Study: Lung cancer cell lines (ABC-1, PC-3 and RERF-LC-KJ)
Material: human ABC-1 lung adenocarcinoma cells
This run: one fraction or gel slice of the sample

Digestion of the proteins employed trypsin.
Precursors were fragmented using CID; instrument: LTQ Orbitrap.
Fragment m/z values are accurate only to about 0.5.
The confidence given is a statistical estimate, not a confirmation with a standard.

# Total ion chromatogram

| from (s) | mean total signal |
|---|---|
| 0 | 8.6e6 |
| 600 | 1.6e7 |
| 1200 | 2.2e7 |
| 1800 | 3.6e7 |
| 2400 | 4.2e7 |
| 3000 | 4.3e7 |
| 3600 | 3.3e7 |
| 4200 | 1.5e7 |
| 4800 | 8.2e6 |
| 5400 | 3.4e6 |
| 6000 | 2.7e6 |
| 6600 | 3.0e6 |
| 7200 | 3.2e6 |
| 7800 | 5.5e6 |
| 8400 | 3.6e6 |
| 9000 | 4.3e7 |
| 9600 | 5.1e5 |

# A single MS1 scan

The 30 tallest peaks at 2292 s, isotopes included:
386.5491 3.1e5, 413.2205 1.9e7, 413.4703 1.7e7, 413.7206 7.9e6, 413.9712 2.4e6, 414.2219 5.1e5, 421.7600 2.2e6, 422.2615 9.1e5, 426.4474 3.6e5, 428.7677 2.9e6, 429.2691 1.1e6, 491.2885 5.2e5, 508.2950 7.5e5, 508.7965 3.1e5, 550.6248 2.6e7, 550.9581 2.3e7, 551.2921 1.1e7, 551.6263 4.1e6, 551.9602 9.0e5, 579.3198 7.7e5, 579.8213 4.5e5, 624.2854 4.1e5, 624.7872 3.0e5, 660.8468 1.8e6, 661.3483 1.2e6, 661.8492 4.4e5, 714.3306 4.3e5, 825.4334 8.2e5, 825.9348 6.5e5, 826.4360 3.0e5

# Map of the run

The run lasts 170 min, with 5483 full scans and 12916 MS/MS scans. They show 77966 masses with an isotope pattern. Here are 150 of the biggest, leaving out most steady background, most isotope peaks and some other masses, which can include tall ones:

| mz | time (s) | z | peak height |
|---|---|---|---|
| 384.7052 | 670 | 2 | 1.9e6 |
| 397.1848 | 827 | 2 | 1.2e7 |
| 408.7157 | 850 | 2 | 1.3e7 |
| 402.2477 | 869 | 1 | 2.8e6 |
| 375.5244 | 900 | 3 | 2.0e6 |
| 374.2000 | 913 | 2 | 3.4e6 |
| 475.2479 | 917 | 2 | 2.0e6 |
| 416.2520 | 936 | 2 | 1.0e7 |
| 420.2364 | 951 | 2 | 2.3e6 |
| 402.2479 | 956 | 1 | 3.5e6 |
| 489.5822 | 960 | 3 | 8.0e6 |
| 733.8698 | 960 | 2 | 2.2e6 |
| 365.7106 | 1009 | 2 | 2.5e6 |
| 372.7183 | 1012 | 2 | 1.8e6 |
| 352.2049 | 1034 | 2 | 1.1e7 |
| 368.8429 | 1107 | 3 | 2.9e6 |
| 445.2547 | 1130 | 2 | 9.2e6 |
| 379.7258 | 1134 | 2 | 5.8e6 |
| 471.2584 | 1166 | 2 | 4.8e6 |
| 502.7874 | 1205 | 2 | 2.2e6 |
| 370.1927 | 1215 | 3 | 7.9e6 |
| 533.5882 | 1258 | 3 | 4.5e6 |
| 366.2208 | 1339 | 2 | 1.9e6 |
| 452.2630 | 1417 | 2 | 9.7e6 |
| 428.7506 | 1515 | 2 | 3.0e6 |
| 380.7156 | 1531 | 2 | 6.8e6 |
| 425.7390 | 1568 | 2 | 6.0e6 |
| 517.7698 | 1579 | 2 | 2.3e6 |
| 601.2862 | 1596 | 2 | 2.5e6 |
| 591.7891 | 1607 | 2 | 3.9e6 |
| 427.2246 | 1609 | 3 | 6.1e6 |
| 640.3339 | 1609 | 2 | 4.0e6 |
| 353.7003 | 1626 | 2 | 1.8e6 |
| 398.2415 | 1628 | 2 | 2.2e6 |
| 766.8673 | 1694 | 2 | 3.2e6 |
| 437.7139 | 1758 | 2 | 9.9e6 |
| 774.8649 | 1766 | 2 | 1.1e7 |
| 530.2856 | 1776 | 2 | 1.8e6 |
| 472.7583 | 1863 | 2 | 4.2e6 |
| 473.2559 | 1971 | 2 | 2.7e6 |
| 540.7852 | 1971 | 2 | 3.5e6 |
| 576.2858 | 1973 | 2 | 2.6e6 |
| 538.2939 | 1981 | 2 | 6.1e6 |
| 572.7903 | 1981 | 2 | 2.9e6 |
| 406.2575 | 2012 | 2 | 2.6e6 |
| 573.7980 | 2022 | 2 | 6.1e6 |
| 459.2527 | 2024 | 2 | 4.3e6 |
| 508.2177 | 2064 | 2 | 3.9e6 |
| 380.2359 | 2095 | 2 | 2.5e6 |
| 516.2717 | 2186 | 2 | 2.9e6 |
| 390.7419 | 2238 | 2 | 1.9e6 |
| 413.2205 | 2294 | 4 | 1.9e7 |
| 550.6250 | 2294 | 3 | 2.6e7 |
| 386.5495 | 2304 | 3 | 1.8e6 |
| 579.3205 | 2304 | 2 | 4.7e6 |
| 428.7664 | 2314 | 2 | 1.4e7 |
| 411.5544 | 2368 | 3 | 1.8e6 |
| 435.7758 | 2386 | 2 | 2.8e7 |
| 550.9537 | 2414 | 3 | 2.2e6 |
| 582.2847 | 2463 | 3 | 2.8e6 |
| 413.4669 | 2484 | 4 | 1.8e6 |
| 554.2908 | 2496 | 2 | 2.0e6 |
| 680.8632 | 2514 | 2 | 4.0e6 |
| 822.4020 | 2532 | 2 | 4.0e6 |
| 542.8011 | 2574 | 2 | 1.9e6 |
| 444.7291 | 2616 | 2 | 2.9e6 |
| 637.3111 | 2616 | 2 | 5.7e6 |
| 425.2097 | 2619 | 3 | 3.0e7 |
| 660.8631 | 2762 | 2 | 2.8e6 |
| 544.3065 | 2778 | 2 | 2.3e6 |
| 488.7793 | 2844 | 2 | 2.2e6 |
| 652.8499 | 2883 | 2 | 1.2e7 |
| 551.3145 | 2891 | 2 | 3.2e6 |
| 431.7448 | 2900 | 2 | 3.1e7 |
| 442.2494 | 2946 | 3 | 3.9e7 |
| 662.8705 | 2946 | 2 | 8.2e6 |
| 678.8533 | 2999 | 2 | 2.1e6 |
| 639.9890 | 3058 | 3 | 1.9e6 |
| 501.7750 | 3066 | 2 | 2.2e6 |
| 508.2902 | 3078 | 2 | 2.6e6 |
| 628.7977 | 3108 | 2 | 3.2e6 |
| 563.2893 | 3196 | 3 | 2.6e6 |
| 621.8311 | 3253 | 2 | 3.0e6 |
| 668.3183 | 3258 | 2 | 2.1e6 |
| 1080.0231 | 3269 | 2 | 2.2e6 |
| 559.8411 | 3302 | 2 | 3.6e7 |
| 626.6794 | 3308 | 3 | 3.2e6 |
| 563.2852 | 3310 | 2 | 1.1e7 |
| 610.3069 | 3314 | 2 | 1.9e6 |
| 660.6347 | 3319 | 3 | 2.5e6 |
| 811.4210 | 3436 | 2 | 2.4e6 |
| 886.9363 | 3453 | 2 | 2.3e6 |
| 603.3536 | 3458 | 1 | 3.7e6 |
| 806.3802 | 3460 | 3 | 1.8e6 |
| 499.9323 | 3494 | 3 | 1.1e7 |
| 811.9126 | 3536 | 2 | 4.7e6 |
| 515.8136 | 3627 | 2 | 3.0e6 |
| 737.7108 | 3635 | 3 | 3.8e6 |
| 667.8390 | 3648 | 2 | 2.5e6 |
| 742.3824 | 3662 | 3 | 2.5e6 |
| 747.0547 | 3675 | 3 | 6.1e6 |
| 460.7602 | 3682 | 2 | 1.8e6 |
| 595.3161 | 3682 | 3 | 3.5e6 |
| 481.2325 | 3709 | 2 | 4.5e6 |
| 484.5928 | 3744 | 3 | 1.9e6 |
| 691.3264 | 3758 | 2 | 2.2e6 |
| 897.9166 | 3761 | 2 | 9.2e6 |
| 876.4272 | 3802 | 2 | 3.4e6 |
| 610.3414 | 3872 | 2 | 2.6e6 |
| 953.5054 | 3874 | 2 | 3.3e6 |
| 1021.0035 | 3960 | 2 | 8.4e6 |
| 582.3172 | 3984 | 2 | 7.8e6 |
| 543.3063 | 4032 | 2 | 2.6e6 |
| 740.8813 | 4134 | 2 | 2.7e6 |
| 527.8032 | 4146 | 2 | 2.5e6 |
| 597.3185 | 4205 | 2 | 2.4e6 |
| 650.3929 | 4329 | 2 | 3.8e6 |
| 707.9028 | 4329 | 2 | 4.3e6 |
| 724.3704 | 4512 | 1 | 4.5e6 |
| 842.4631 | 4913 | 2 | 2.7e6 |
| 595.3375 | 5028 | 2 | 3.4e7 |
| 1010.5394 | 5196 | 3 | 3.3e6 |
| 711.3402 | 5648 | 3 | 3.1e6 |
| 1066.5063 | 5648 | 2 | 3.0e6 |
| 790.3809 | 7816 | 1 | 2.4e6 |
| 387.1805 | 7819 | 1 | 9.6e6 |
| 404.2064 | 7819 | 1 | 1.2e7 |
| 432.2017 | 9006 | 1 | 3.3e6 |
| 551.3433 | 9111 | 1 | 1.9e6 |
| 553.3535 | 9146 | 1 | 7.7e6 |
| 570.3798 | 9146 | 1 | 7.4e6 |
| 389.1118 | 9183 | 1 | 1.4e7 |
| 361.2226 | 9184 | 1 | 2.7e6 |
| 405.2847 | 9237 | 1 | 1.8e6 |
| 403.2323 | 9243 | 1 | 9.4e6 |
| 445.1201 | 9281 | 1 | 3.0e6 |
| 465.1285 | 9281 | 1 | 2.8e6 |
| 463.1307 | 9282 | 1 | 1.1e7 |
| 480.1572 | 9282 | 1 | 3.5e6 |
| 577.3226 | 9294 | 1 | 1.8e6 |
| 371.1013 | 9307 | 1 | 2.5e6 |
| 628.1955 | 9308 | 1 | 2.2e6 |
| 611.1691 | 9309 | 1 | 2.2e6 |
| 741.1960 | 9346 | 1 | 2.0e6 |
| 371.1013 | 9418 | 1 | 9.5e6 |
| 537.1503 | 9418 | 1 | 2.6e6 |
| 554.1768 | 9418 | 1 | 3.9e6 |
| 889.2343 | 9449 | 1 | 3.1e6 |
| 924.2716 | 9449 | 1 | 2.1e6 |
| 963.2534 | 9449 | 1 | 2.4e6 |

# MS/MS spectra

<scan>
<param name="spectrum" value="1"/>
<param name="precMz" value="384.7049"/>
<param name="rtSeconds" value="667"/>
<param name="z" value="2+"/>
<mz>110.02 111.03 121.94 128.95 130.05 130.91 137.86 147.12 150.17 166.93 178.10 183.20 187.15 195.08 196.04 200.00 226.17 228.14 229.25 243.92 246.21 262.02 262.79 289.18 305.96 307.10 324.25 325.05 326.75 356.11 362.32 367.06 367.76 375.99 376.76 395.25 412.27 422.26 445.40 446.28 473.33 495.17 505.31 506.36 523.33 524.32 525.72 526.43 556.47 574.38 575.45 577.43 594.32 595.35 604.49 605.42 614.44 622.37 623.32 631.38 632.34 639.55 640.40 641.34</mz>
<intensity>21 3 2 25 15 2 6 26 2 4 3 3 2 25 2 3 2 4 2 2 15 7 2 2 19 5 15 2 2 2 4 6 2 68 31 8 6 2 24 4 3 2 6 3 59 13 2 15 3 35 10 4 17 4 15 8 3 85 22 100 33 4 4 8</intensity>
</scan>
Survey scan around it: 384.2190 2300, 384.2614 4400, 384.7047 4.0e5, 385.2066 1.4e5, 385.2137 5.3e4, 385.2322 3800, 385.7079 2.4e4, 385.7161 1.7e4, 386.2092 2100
Top hit: HGEAQVK
How sure: almost certain, 99%
Annotated peaks: {"y6": 631.38, "b6": 622.37, "p-18^2": 375.99, "b5": 523.33, "y5": 574.38, "y6 isotope": 632.34, "y1": 147.12, "b2": 195.08, "y4": 445.40, "b6 isotope": 623.32, "a6": 594.32, "b3": 324.25, "y2": 246.21, "b5 isotope": 524.32, "y5 isotope": 575.45, "b4": 395.25, "b5-18": 505.31, "y4 isotope": 446.28, "y5-18": 556.47, "y6-17": 614.44}

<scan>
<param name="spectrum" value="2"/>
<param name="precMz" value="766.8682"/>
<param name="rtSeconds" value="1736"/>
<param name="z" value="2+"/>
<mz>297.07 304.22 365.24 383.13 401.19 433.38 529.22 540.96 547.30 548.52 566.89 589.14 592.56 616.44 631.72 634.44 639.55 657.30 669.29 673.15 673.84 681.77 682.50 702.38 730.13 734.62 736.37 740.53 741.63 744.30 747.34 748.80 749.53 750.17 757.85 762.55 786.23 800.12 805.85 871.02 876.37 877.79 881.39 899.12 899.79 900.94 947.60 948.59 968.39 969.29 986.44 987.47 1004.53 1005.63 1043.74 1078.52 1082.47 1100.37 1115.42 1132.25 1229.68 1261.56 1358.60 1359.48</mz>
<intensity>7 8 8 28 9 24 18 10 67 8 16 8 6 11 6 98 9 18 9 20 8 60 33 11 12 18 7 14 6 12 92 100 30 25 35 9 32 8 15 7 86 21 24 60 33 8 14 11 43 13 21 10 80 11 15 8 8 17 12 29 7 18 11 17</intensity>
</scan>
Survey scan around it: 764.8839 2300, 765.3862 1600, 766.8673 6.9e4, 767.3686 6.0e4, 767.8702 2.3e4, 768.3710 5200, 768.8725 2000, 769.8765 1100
Top hit: AVTEQGAELSNEER
How sure: almost certain, 99%
Annotated peaks: {"y5": 634.44, "y6": 747.34, "y7": 876.37, "y9": 1004.53, "y4": 547.30, "y12^2": 681.77, "b10-18": 968.39, "p-18^2": 757.85, "b8": 786.23, "y10": 1132.25, "b4-18": 383.13, "b9-18": 881.39, "y3": 433.38, "b10": 986.44, "b7": 657.30, "y11": 1261.56, "b5": 529.22, "b11": 1100.37, "y10^2": 566.89, "y8": 947.60, "b10-18 isotope": 969.29, "y10-17": 1115.42, "b13": 1358.60, "y9 isotope": 1005.63, "y8 isotope": 948.59, "b10 isotope": 987.47, "b4": 401.19, "y2": 304.22, "b11-18": 1082.47, "b12": 1229.68, "y11^2": 631.72}

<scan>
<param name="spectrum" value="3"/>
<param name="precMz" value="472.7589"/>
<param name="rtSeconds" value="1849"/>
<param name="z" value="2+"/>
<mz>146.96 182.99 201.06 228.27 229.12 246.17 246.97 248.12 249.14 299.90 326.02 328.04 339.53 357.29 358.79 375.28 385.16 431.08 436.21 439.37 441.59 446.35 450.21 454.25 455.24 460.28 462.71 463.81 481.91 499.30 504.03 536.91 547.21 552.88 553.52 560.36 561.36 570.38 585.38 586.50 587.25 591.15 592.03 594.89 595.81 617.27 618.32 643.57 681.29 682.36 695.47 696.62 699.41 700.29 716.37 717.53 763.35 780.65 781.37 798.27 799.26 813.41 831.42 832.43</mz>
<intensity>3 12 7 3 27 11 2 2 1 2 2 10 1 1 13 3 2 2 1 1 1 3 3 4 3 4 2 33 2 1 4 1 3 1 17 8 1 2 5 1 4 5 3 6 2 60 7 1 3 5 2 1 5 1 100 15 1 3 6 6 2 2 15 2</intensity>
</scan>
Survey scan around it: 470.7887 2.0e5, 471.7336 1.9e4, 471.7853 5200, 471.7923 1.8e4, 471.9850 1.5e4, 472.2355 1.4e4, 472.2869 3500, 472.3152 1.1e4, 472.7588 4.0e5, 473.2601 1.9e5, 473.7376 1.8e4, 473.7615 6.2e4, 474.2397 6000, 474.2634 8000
Top hit: LDVGNAEVK
How sure: almost certain, 99%
Annotated peaks: {"y7": 716.37, "y6": 617.27, "p-18^2": 463.81, "b2": 229.12, "y8": 831.42, "y7 isotope": 717.53, "y7^2": 358.79, "y2": 246.17, "b3": 328.04, "y5": 560.36, "a2": 201.06, "y6 isotope": 618.32, "b8": 798.27, "b8-17": 781.37, "b7-17": 682.36, "b7-18": 681.29, "y1": 146.96, "y3": 375.28, "y4": 446.35, "b4": 385.16, "b8 isotope": 799.26, "y8 isotope": 832.43, "y5 isotope": 561.36}

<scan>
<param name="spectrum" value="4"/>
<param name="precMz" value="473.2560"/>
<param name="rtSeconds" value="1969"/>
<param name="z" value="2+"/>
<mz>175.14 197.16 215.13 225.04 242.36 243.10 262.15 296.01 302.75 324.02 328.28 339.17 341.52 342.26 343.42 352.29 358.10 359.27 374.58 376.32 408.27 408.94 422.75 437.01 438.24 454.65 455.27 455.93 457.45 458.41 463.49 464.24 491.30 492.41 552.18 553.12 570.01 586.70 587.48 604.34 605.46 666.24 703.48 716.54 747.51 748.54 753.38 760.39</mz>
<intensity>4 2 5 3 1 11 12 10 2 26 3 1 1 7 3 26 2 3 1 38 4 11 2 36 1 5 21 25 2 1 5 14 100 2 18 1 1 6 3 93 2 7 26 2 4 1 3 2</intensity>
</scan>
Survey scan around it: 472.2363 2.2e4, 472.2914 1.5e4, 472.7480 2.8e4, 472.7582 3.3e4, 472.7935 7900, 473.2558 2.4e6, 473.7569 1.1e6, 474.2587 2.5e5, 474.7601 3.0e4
Top hit: ELVLDNSR
How sure: almost certain, 99%
Annotated peaks: {"y4": 491.30, "y5": 604.34, "y3": 376.32, "y6": 703.48, "y6^2": 352.29, "b4": 455.27, "p-18^2": 464.24, "y2": 262.15, "y7^2": 408.94, "b2": 243.10, "b3": 342.26, "a2": 215.13, "y1": 175.14, "y3-17": 359.27, "b2-18": 225.04, "b7-18": 753.38, "y4 isotope": 492.41, "y5 isotope": 605.46}

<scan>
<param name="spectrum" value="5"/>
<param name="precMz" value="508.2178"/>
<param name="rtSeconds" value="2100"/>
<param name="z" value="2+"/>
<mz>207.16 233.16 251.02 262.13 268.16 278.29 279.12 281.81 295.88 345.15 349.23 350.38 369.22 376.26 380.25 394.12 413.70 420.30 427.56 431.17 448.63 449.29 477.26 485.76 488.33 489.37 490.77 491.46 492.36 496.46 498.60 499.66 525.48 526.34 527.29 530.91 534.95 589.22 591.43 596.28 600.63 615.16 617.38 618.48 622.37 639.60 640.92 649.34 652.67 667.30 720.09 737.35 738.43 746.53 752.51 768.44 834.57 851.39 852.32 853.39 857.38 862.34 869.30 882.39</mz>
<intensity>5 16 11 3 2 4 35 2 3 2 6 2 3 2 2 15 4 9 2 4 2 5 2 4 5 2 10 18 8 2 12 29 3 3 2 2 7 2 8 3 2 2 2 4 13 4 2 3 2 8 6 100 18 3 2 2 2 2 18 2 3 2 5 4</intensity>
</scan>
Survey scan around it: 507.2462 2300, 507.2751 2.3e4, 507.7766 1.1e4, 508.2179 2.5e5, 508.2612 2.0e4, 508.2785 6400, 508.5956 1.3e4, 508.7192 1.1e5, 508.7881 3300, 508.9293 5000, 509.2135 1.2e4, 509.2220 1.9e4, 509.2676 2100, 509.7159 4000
Top hit: YDDMAAAMK
How sure: almost certain, 99%
Annotated peaks: {"y7": 737.35, "b2": 279.12, "y5": 491.46, "y8": 852.32, "y7 isotope": 738.43, "b3": 394.12, "y6": 622.37, "a2": 251.02, "y4": 420.30, "b6": 667.30, "y5 isotope": 492.36, "y3": 349.23, "b8": 869.30, "y2": 278.29, "b5": 596.28, "b6-18": 649.34, "y7^2": 369.22, "b8-18": 851.39, "y8 isotope": 853.39}

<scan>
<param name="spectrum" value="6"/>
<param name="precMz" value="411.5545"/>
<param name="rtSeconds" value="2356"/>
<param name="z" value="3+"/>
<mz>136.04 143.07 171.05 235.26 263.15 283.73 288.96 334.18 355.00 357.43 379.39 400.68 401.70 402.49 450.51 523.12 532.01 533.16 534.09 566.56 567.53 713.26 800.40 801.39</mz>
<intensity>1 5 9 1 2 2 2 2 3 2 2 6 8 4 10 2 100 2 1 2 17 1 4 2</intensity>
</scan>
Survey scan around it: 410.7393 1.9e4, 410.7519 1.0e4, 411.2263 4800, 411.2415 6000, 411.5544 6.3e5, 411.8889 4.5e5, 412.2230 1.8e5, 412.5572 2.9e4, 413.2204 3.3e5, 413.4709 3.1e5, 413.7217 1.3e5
Top hit: VAYVSFGPHAGK
How sure: almost certain, 99%
Annotated peaks: {"y10^2": 532.01, "y11^2": 567.53, "y9^2": 450.51, "b2": 171.05, "y8^2": 400.68, "a2": 143.07, "y8": 800.40, "y10^3": 355.00, "y7^2": 357.43, "b3": 334.18, "y8 isotope": 801.39}

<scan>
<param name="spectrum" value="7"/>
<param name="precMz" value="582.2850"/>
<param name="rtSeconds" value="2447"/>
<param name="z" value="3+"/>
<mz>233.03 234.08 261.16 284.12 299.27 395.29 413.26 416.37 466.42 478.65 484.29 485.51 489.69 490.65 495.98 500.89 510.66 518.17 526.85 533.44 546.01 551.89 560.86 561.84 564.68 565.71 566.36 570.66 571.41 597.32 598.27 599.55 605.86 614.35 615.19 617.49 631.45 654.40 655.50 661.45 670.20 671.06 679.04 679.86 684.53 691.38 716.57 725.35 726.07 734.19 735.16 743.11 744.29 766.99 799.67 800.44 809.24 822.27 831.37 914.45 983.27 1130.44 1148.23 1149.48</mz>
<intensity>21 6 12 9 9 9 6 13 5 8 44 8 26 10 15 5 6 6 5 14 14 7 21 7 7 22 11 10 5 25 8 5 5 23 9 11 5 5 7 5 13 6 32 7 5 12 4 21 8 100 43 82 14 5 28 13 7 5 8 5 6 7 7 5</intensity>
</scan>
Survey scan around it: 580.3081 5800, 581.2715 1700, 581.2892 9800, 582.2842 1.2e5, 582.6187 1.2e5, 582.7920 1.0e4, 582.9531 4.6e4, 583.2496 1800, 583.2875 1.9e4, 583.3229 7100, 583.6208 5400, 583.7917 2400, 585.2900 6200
Top hit: FLQEHGSDSFLAEHK
How sure: almost certain, 99%
Annotated peaks: {"y13^2": 743.11, "y4": 484.29, "y12^2": 679.04, "y14^2 or b14^2": 799.67, "y5": 597.32, "y11^2": 614.35, "b10-18^2": 565.71, "y10^2": 546.01, "y7^2": 416.37, "b2": 261.16, "y5^2": 299.27, "y3-18": 395.29, "y2": 284.12, "y7": 831.37, "y5 isotope": 598.27, "y3": 413.26, "b4": 518.17, "b8": 914.45, "b11^2": 631.45}

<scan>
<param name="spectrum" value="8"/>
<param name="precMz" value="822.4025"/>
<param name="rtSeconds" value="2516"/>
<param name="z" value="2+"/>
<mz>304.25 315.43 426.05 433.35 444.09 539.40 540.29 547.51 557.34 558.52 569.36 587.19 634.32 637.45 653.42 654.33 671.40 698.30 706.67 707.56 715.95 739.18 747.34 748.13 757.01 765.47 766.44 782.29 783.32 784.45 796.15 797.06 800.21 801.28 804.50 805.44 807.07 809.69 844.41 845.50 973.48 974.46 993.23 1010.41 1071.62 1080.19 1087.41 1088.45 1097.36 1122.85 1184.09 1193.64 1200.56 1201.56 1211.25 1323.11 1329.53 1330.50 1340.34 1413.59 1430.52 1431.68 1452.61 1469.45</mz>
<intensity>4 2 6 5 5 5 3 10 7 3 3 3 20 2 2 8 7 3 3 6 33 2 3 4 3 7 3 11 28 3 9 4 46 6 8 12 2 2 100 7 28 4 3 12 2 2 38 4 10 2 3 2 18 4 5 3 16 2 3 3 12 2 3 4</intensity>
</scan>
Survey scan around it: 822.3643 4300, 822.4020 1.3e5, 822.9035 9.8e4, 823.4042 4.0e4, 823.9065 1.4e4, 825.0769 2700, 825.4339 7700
Top hit: NVTELNEPLSNEER
How sure: almost certain, 99%
Annotated peaks: {"y7": 844.41, "b7": 800.21, "y9": 1087.41, "y12^2": 715.95, "y8": 973.48, "b7-17": 783.32, "y5": 634.32, "y10": 1200.56, "y11": 1329.53, "y12": 1430.52, "b9": 1010.41, "b7-18": 782.29, "y4": 547.51, "b10": 1097.36, "b6-17": 654.33, "y13^2": 765.47, "b5": 557.34, "b6": 671.40, "y7 isotope": 845.50, "b7 isotope": 801.28, "b4-18": 426.05, "b4": 444.09, "y3": 433.35, "b5-18": 539.40, "y8 isotope": 974.46, "y2": 304.25, "y10 isotope": 1201.56, "y9 isotope": 1088.45, "y12-17": 1413.59, "b5 isotope": 558.52, "y6": 747.34, "b13-17": 1452.61, "b7-17 isotope": 784.45, "y11 isotope": 1330.50, "y12 isotope": 1431.68, "b6-18": 653.42, "b11-18": 1193.64}

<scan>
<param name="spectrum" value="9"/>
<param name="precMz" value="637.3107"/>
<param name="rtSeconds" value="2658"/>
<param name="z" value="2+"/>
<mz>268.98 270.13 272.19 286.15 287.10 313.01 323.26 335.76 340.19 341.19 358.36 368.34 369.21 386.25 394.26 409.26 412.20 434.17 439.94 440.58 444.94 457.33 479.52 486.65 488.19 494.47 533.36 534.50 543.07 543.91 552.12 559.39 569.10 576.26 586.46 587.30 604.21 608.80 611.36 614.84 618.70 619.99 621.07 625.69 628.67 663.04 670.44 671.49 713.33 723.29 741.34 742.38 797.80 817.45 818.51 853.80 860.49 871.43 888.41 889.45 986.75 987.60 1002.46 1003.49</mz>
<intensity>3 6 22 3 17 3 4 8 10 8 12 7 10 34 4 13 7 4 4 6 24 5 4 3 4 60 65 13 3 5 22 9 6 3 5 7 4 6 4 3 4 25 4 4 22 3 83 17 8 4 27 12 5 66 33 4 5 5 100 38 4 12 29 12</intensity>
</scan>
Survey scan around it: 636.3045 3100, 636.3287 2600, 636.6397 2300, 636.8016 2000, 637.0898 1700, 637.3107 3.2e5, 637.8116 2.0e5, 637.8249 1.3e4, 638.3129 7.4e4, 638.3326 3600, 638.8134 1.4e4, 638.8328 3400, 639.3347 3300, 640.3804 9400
Top hit: GNDVAFHFNPR
How sure: almost certain, 99%
Annotated peaks: {"y7 or b8": 888.41, "y5": 670.44, "y6": 817.45, "y4": 533.36, "y8^2": 494.47, "y3": 386.25, "y6 isotope": 818.51, "b9": 1002.46, "b7": 741.34, "y7^2 or b8^2": 444.94, "y2": 272.19, "y9^2": 552.12, "p-18^2": 628.67, "b3": 287.10, "y5 isotope": 671.49, "y6^2": 409.26, "y4 isotope": 534.50, "y8": 987.60, "b7 isotope": 742.38, "b9 isotope": 1003.49, "b4-17 or y3-17": 369.21, "y5^2": 335.76, "a7": 713.33, "b6-17": 587.30, "y10^2": 608.80, "b3-17": 270.13, "b5": 457.33, "b6": 604.21, "b7-18": 723.29, "a6": 576.26}

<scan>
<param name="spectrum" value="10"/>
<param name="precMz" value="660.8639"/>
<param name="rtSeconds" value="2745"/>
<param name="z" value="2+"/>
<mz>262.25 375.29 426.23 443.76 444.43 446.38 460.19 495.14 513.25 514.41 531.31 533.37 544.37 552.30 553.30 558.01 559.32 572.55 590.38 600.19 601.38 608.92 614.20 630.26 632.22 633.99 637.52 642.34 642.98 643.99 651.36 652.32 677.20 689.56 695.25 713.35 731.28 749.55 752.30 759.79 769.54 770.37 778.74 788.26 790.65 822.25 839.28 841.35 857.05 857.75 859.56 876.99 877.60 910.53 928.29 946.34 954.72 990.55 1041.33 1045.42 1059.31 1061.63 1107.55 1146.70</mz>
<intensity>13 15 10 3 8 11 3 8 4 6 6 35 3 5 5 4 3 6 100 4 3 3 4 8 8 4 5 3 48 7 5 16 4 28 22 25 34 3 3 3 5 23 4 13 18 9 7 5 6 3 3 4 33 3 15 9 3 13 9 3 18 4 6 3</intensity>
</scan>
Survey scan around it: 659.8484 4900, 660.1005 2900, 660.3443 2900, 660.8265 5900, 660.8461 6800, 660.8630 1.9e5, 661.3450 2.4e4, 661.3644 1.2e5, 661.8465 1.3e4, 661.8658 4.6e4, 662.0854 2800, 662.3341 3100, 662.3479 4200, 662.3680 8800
Top hit: TSAALSTVGSAISR
How sure: almost certain, 99%
Annotated peaks: {"y6": 590.38, "y5": 533.37, "b8": 731.28, "y9": 877.60, "y7": 689.56, "b8-18": 713.35, "b9-18": 770.37, "y8": 790.65, "y3": 375.29, "y2": 262.25, "b9": 788.26, "y10": 990.55, "y4": 446.38, "b5-18": 426.23, "b11": 946.34, "b7": 632.22, "b5": 444.43, "b6": 531.31, "b6-18": 513.25, "y11": 1061.63, "y9-18": 859.56, "b13": 1146.70}

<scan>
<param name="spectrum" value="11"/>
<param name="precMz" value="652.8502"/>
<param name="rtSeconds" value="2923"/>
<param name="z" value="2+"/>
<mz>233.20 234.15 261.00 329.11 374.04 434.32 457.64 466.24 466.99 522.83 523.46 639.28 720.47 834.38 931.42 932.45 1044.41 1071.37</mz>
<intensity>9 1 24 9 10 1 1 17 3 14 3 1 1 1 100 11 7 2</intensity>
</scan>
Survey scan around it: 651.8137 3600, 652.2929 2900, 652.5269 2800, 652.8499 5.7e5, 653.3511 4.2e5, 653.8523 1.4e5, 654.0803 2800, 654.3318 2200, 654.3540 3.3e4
Top hit: FLIPNASQAESK
How sure: almost certain, 99%
Annotated peaks: {"y9": 931.42, "b2": 261.00, "y9^2": 466.24, "y10^2": 522.83, "y9 isotope": 932.45, "b3": 374.04, "a2": 233.20, "y10": 1044.41, "b6-17": 639.28, "y4": 434.32}

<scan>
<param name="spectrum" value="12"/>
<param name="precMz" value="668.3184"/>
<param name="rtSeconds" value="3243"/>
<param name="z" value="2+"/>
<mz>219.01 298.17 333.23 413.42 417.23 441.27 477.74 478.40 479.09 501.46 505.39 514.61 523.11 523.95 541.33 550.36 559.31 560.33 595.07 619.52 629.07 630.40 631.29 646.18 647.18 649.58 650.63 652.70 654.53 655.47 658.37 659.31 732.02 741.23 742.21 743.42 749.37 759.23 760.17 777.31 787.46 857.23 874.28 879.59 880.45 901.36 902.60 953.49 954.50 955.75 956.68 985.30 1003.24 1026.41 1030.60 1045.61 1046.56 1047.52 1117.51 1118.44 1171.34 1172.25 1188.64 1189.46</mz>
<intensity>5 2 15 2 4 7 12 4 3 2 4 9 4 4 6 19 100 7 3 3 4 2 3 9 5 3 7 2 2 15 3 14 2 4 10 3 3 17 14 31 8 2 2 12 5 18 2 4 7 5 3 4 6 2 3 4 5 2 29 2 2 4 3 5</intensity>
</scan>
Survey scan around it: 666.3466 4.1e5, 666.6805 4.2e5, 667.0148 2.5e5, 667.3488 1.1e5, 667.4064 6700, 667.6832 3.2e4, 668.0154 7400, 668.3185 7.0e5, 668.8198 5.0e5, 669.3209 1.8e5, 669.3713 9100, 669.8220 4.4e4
Top hit: FASENDLPEWK
How sure: almost certain, 99%
Annotated peaks: {"y4": 559.31, "b7": 777.31, "y9": 1117.51, "y9-18^2": 550.36, "y7": 901.36, "b7-18": 759.23, "y2": 333.23, "y5-17": 655.47, "p-18^2": 659.31, "b6-18": 646.18, "y6": 787.46, "y4 isotope": 560.33, "y4-18": 541.33, "b10": 1189.46, "b2": 219.01, "b9-18": 985.30, "b4-18": 417.23, "y8": 1030.60, "a7": 749.37, "y10": 1188.64, "y9 isotope": 1118.44, "b8": 874.28}

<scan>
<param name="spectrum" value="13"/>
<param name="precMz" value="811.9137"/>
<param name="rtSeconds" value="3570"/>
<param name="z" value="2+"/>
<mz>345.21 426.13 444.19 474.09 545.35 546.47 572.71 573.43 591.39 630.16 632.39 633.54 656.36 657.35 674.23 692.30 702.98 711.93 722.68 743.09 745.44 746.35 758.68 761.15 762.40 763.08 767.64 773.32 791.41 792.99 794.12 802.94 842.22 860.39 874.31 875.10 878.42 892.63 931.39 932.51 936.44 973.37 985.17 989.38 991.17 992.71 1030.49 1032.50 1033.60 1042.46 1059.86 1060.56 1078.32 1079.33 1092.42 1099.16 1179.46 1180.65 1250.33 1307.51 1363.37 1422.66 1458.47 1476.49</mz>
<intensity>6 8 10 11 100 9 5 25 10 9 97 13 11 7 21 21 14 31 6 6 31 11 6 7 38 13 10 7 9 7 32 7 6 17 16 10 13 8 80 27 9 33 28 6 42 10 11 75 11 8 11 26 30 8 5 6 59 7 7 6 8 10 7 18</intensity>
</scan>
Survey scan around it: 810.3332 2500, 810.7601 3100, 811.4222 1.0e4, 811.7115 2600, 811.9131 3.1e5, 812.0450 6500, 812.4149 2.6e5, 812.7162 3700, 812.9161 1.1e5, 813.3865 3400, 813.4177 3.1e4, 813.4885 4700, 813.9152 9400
Top hit: VTN(+0.98)GAFTGEISPGMIK
How sure: almost certain, 98%
Annotated peaks: {"y5": 545.35, "y6": 632.39, "y9": 931.39, "y10": 1032.50, "y11": 1179.46, "b10": 991.17, "y15^2": 762.40, "b10-18": 973.37, "y14^2": 711.93, "y7": 745.44, "b11": 1078.32, "y9 isotope": 932.51, "b11-18": 1060.56, "b7-18": 674.23, "b7": 692.30, "b15": 1476.49, "b9-18": 860.39, "y8": 874.31, "y14-18^2": 702.98, "b9": 878.42, "y6 isotope": 633.54, "y7 isotope": 746.35, "y10 isotope": 1033.60, "b6": 591.39, "y14": 1422.66, "b5": 444.19, "y5 isotope": 546.47, "b14": 1363.37, "b11 isotope": 1079.33, "b5-18": 426.13, "p-18^2": 802.94, "b15-18": 1458.47, "y11 isotope": 1180.65, "y13": 1307.51, "a4": 345.21}

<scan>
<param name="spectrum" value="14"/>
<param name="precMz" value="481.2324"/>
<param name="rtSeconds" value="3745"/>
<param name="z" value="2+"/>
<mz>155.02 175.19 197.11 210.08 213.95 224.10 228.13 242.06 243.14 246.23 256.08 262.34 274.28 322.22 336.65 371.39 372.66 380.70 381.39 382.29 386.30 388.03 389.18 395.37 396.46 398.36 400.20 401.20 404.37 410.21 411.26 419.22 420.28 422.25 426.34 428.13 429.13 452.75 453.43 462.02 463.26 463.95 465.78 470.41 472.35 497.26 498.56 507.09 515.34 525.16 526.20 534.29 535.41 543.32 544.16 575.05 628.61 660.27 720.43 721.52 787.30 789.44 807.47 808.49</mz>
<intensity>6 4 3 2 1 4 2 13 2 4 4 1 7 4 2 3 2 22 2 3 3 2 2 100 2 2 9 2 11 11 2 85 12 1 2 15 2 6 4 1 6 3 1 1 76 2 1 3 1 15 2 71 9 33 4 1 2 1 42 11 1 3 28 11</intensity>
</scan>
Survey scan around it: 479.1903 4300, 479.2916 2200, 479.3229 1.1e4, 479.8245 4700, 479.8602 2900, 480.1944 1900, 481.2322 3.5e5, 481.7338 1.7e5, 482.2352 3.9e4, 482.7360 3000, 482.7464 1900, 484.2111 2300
Top hit: GPSWDPFR
How sure: almost certain, 99%
Annotated peaks: {"y6-18^2": 395.37, "y3": 419.22, "p-18^2": 472.35, "y4": 534.29, "y5": 720.43, "b5": 543.32, "y6": 807.47, "b5-18": 525.16, "b4": 428.13, "b3": 242.06, "y3 isotope": 420.28, "y6^2": 404.37, "b4-18": 410.21, "y6 isotope": 808.49, "y5 isotope": 721.52, "y4 isotope": 535.41, "a4": 400.20, "y7^2": 452.75, "b2": 155.02, "y2": 322.22, "b5 isotope": 544.16, "b3-18": 224.10, "y1": 175.19, "y6-18": 789.44, "b4-18 isotope": 411.26, "b5-18 isotope": 526.20, "b4 isotope": 429.13}

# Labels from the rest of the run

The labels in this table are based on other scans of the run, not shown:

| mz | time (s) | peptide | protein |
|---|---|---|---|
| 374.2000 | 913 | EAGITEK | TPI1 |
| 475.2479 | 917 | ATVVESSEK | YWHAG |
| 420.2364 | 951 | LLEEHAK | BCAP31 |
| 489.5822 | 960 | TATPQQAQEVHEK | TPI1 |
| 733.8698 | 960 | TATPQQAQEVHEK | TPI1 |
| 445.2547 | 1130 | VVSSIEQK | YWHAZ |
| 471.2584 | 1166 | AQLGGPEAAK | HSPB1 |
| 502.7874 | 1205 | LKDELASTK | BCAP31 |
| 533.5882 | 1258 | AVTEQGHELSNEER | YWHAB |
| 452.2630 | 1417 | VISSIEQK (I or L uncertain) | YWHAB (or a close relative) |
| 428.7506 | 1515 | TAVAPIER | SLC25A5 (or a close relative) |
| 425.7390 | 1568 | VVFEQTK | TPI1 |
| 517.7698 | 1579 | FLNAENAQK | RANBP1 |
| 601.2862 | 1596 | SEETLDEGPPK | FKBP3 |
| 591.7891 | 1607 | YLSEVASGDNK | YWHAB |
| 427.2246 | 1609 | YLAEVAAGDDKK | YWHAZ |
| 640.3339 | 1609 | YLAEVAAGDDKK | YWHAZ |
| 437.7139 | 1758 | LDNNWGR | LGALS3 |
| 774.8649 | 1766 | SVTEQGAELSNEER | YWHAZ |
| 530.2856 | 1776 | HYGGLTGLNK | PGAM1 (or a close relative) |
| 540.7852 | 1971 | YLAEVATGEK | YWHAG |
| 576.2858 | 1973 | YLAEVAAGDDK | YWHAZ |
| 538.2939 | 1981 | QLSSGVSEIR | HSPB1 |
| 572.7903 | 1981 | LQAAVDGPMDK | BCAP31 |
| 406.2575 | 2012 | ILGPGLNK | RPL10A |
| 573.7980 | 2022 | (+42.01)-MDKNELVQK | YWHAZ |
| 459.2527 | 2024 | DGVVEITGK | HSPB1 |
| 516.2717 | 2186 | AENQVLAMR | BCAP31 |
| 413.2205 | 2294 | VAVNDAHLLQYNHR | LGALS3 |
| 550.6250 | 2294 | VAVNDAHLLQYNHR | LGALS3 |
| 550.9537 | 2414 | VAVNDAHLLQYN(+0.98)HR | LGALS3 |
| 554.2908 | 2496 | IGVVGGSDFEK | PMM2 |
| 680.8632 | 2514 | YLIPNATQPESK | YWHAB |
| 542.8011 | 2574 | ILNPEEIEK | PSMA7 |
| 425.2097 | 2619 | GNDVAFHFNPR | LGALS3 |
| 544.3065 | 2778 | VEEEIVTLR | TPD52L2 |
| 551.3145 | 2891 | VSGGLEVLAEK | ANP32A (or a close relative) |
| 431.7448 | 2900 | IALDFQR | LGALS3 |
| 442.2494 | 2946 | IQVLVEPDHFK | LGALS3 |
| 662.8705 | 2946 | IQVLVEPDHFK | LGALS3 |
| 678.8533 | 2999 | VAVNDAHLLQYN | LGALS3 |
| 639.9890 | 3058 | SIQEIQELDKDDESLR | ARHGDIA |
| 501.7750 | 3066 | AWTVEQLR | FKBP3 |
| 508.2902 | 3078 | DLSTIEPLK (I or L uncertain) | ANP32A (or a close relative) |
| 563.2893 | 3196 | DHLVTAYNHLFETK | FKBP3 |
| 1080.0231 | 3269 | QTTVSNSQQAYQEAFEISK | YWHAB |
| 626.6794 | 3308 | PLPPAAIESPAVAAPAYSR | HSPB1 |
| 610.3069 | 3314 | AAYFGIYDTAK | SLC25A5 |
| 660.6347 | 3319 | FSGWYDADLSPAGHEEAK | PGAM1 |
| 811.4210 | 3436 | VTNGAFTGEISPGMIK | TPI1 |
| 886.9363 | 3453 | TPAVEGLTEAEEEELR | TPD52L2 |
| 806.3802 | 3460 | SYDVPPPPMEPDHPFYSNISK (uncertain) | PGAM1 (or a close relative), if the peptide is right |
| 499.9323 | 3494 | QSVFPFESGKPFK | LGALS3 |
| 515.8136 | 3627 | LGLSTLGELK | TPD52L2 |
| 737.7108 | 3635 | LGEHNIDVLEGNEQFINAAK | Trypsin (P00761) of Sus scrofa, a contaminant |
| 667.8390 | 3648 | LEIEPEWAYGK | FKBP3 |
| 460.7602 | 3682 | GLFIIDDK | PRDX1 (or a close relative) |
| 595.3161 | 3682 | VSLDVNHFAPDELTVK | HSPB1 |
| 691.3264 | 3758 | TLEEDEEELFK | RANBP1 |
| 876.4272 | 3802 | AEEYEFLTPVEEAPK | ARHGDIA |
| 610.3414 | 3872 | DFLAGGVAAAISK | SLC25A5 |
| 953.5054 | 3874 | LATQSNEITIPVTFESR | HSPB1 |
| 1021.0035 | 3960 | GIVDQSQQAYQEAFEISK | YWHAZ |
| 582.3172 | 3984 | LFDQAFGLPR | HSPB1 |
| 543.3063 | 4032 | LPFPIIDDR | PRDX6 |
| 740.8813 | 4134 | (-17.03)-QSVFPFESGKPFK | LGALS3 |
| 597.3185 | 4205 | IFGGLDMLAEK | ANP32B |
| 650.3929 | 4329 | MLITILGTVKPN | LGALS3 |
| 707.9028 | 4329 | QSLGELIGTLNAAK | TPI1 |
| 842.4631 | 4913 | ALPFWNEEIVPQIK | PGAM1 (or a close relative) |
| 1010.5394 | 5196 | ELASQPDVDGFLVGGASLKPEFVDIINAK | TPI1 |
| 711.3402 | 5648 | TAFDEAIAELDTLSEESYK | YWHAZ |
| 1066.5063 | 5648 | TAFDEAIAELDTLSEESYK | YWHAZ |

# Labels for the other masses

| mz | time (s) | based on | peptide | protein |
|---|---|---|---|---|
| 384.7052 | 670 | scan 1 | HGEAQVK | PGAM1 (or a close relative) |
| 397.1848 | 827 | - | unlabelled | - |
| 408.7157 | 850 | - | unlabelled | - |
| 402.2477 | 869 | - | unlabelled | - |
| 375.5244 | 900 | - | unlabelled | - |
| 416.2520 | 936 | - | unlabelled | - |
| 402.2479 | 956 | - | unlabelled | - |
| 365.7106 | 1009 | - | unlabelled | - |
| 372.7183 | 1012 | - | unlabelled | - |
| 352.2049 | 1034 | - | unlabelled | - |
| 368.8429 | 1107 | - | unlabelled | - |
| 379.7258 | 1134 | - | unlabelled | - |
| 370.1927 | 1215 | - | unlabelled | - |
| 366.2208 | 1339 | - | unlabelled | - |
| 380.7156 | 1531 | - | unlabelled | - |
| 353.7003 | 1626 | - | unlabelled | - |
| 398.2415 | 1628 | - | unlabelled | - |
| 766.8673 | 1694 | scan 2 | AVTEQGAELSNEER | YWHAQ |
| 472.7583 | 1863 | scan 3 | LDVGNAEVK | BCAP31 |
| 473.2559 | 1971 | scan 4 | ELVLDNSR | ANP32A |
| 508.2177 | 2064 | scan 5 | YDDMAAAMK | YWHAB (or a close relative) |
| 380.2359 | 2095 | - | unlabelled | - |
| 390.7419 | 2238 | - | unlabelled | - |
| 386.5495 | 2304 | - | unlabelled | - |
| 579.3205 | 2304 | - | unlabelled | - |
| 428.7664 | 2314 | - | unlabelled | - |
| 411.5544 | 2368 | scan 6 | VAYVSFGPHAGK | RPL14 |
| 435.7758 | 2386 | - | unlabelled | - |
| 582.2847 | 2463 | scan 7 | FLQEHGSDSFLAEHK | FKBP3 |
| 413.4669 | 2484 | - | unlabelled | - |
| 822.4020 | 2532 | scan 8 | NVTELNEPLSNEER | YWHAG |
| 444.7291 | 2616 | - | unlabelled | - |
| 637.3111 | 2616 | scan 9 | GNDVAFHFNPR | LGALS3 |
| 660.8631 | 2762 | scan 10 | TSAALSTVGSAISR | TPD52L2 |
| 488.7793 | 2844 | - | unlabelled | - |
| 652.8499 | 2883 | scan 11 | FLIPNASQAESK | YWHAZ |
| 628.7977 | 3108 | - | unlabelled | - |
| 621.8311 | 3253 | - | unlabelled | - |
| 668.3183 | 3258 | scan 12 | FASENDLPEWK | RANBP1 |
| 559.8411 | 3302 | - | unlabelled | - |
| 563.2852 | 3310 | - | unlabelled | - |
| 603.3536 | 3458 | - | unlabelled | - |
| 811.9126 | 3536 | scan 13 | VTN(+0.98)GAFTGEISPGMIK | TPI1 |
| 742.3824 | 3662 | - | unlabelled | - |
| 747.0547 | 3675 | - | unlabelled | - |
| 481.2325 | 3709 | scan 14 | GPSWDPFR | HSPB1 |
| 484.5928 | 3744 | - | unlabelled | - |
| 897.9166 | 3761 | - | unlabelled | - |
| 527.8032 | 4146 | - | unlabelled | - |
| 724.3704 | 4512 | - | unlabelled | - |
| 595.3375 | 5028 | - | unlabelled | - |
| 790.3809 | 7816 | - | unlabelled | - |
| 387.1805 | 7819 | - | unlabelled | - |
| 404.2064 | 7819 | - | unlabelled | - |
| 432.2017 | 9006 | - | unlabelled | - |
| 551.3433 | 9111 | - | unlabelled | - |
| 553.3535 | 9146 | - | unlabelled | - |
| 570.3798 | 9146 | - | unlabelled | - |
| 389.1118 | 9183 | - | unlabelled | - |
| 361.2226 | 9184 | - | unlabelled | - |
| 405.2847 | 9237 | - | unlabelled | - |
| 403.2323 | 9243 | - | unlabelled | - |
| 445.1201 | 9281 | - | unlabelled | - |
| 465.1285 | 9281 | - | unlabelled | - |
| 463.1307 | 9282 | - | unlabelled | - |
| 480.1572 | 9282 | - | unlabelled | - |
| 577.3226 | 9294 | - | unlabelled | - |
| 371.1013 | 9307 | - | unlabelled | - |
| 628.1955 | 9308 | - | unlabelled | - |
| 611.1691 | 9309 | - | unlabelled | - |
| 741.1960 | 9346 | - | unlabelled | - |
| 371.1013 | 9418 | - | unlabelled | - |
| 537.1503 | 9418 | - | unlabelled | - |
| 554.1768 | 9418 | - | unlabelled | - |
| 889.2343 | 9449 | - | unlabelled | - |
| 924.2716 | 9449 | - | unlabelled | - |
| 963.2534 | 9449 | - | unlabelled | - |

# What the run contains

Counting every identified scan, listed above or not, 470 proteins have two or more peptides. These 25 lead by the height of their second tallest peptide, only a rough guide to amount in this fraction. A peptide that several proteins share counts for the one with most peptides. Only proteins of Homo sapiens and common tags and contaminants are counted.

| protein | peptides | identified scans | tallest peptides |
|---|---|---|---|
| Galectin-3 (LGALS3, P17931) | 25 | 335 | 3.9e7 3.1e7 3.0e7 |
| 14-3-3 protein zeta/delta (YWHAZ, P63104) | 27 | 150 | 1.8e7 1.2e7 1.1e7 |
| Triosephosphate isomerase (TPI1, P60174) | 18 | 93 | 1.0e7 8.2e6 8.0e6 |
| Heat shock protein beta-1 (HSPB1, P04792) | 22 | 104 | 7.8e6 6.1e6 4.8e6 |
| 14-3-3 protein beta/alpha (YWHAB, P31946) | 10 | 45 | 9.7e6 4.5e6 4.0e6 |
| Trypsin (P00761, Sus scrofa), a common contaminant | 7 | 44 | 1.7e7 3.8e6 2.5e6 |
| 14-3-3 protein gamma (YWHAG, P61981) | 9 | 26 | 4.0e6 3.5e6 2.2e6 |
| Acidic leucine-rich nuclear phosphoprotein 32 family member A (ANP32A, P39687) | 10 | 29 | 4.4e6 3.2e6 2.7e6 |
| B-cell receptor-associated protein 31 (BCAP31, P51572) | 18 | 36 | 4.2e6 2.9e6 2.9e6 |
| Tumor protein D54 (TPD52L2, O43399) | 14 | 33 | 3.0e6 2.8e6 2.3e6 |
| ADP/ATP translocase 2 (SLC25A5, P05141) | 15 | 35 | 3.0e6 2.6e6 1.9e6 |
| Peptidyl-prolyl cis-trans isomerase FKBP3 (FKBP3, Q00688) | 12 | 25 | 2.8e6 2.6e6 2.5e6 |
| Phosphoglycerate mutase 1 (PGAM1, P18669) | 18 | 46 | 2.7e6 2.5e6 2.0e6 |
| 14-3-3 protein theta (YWHAQ, P27348) | 6 | 26 | 3.2e6 2.5e6 1.7e6 |
| Large ribosomal subunit protein uL1 (RPL10A, P62906) | 7 | 13 | 2.6e6 2.2e6 1.6e6 |
| Ran-specific GTPase-activating protein (RANBP1, P43487) | 6 | 12 | 2.3e6 2.2e6 2.1e6 |
| Rho GDP-dissociation inhibitor 1 (ARHGDIA, P52565) | 10 | 20 | 3.4e6 1.9e6 1.6e6 |
| Proteasome subunit alpha type-7 (PSMA7, O14818) | 15 | 19 | 1.9e6 1.8e6 1.0e6 |
| Peroxiredoxin-1 (PRDX1, Q06830) | 9 | 18 | 1.9e6 1.8e6 1.5e6 |
| Peroxiredoxin-6 (PRDX6, P30041) | 13 | 24 | 2.6e6 1.7e6 1.3e6 |
| Large ribosomal subunit protein eL14 (RPL14, P50914) | 4 | 10 | 1.8e6 1.7e6 5.5e5 |
| Adenylate kinase 2, mitochondrial (AK2, P54819) | 12 | 24 | 1.7e6 1.4e6 1.2e6 |
| 14-3-3 protein sigma (SFN, P31947) | 10 | 23 | 1.6e6 1.4e6 6.8e5 |
| 6-phosphogluconolactonase (PGLS, O95336) | 10 | 21 | 1.3e6 1.3e6 1.1e6 |
| Phosphomannomutase 2 (PMM2, O15305) | 11 | 20 | 2.0e6 1.3e6 9.3e5 |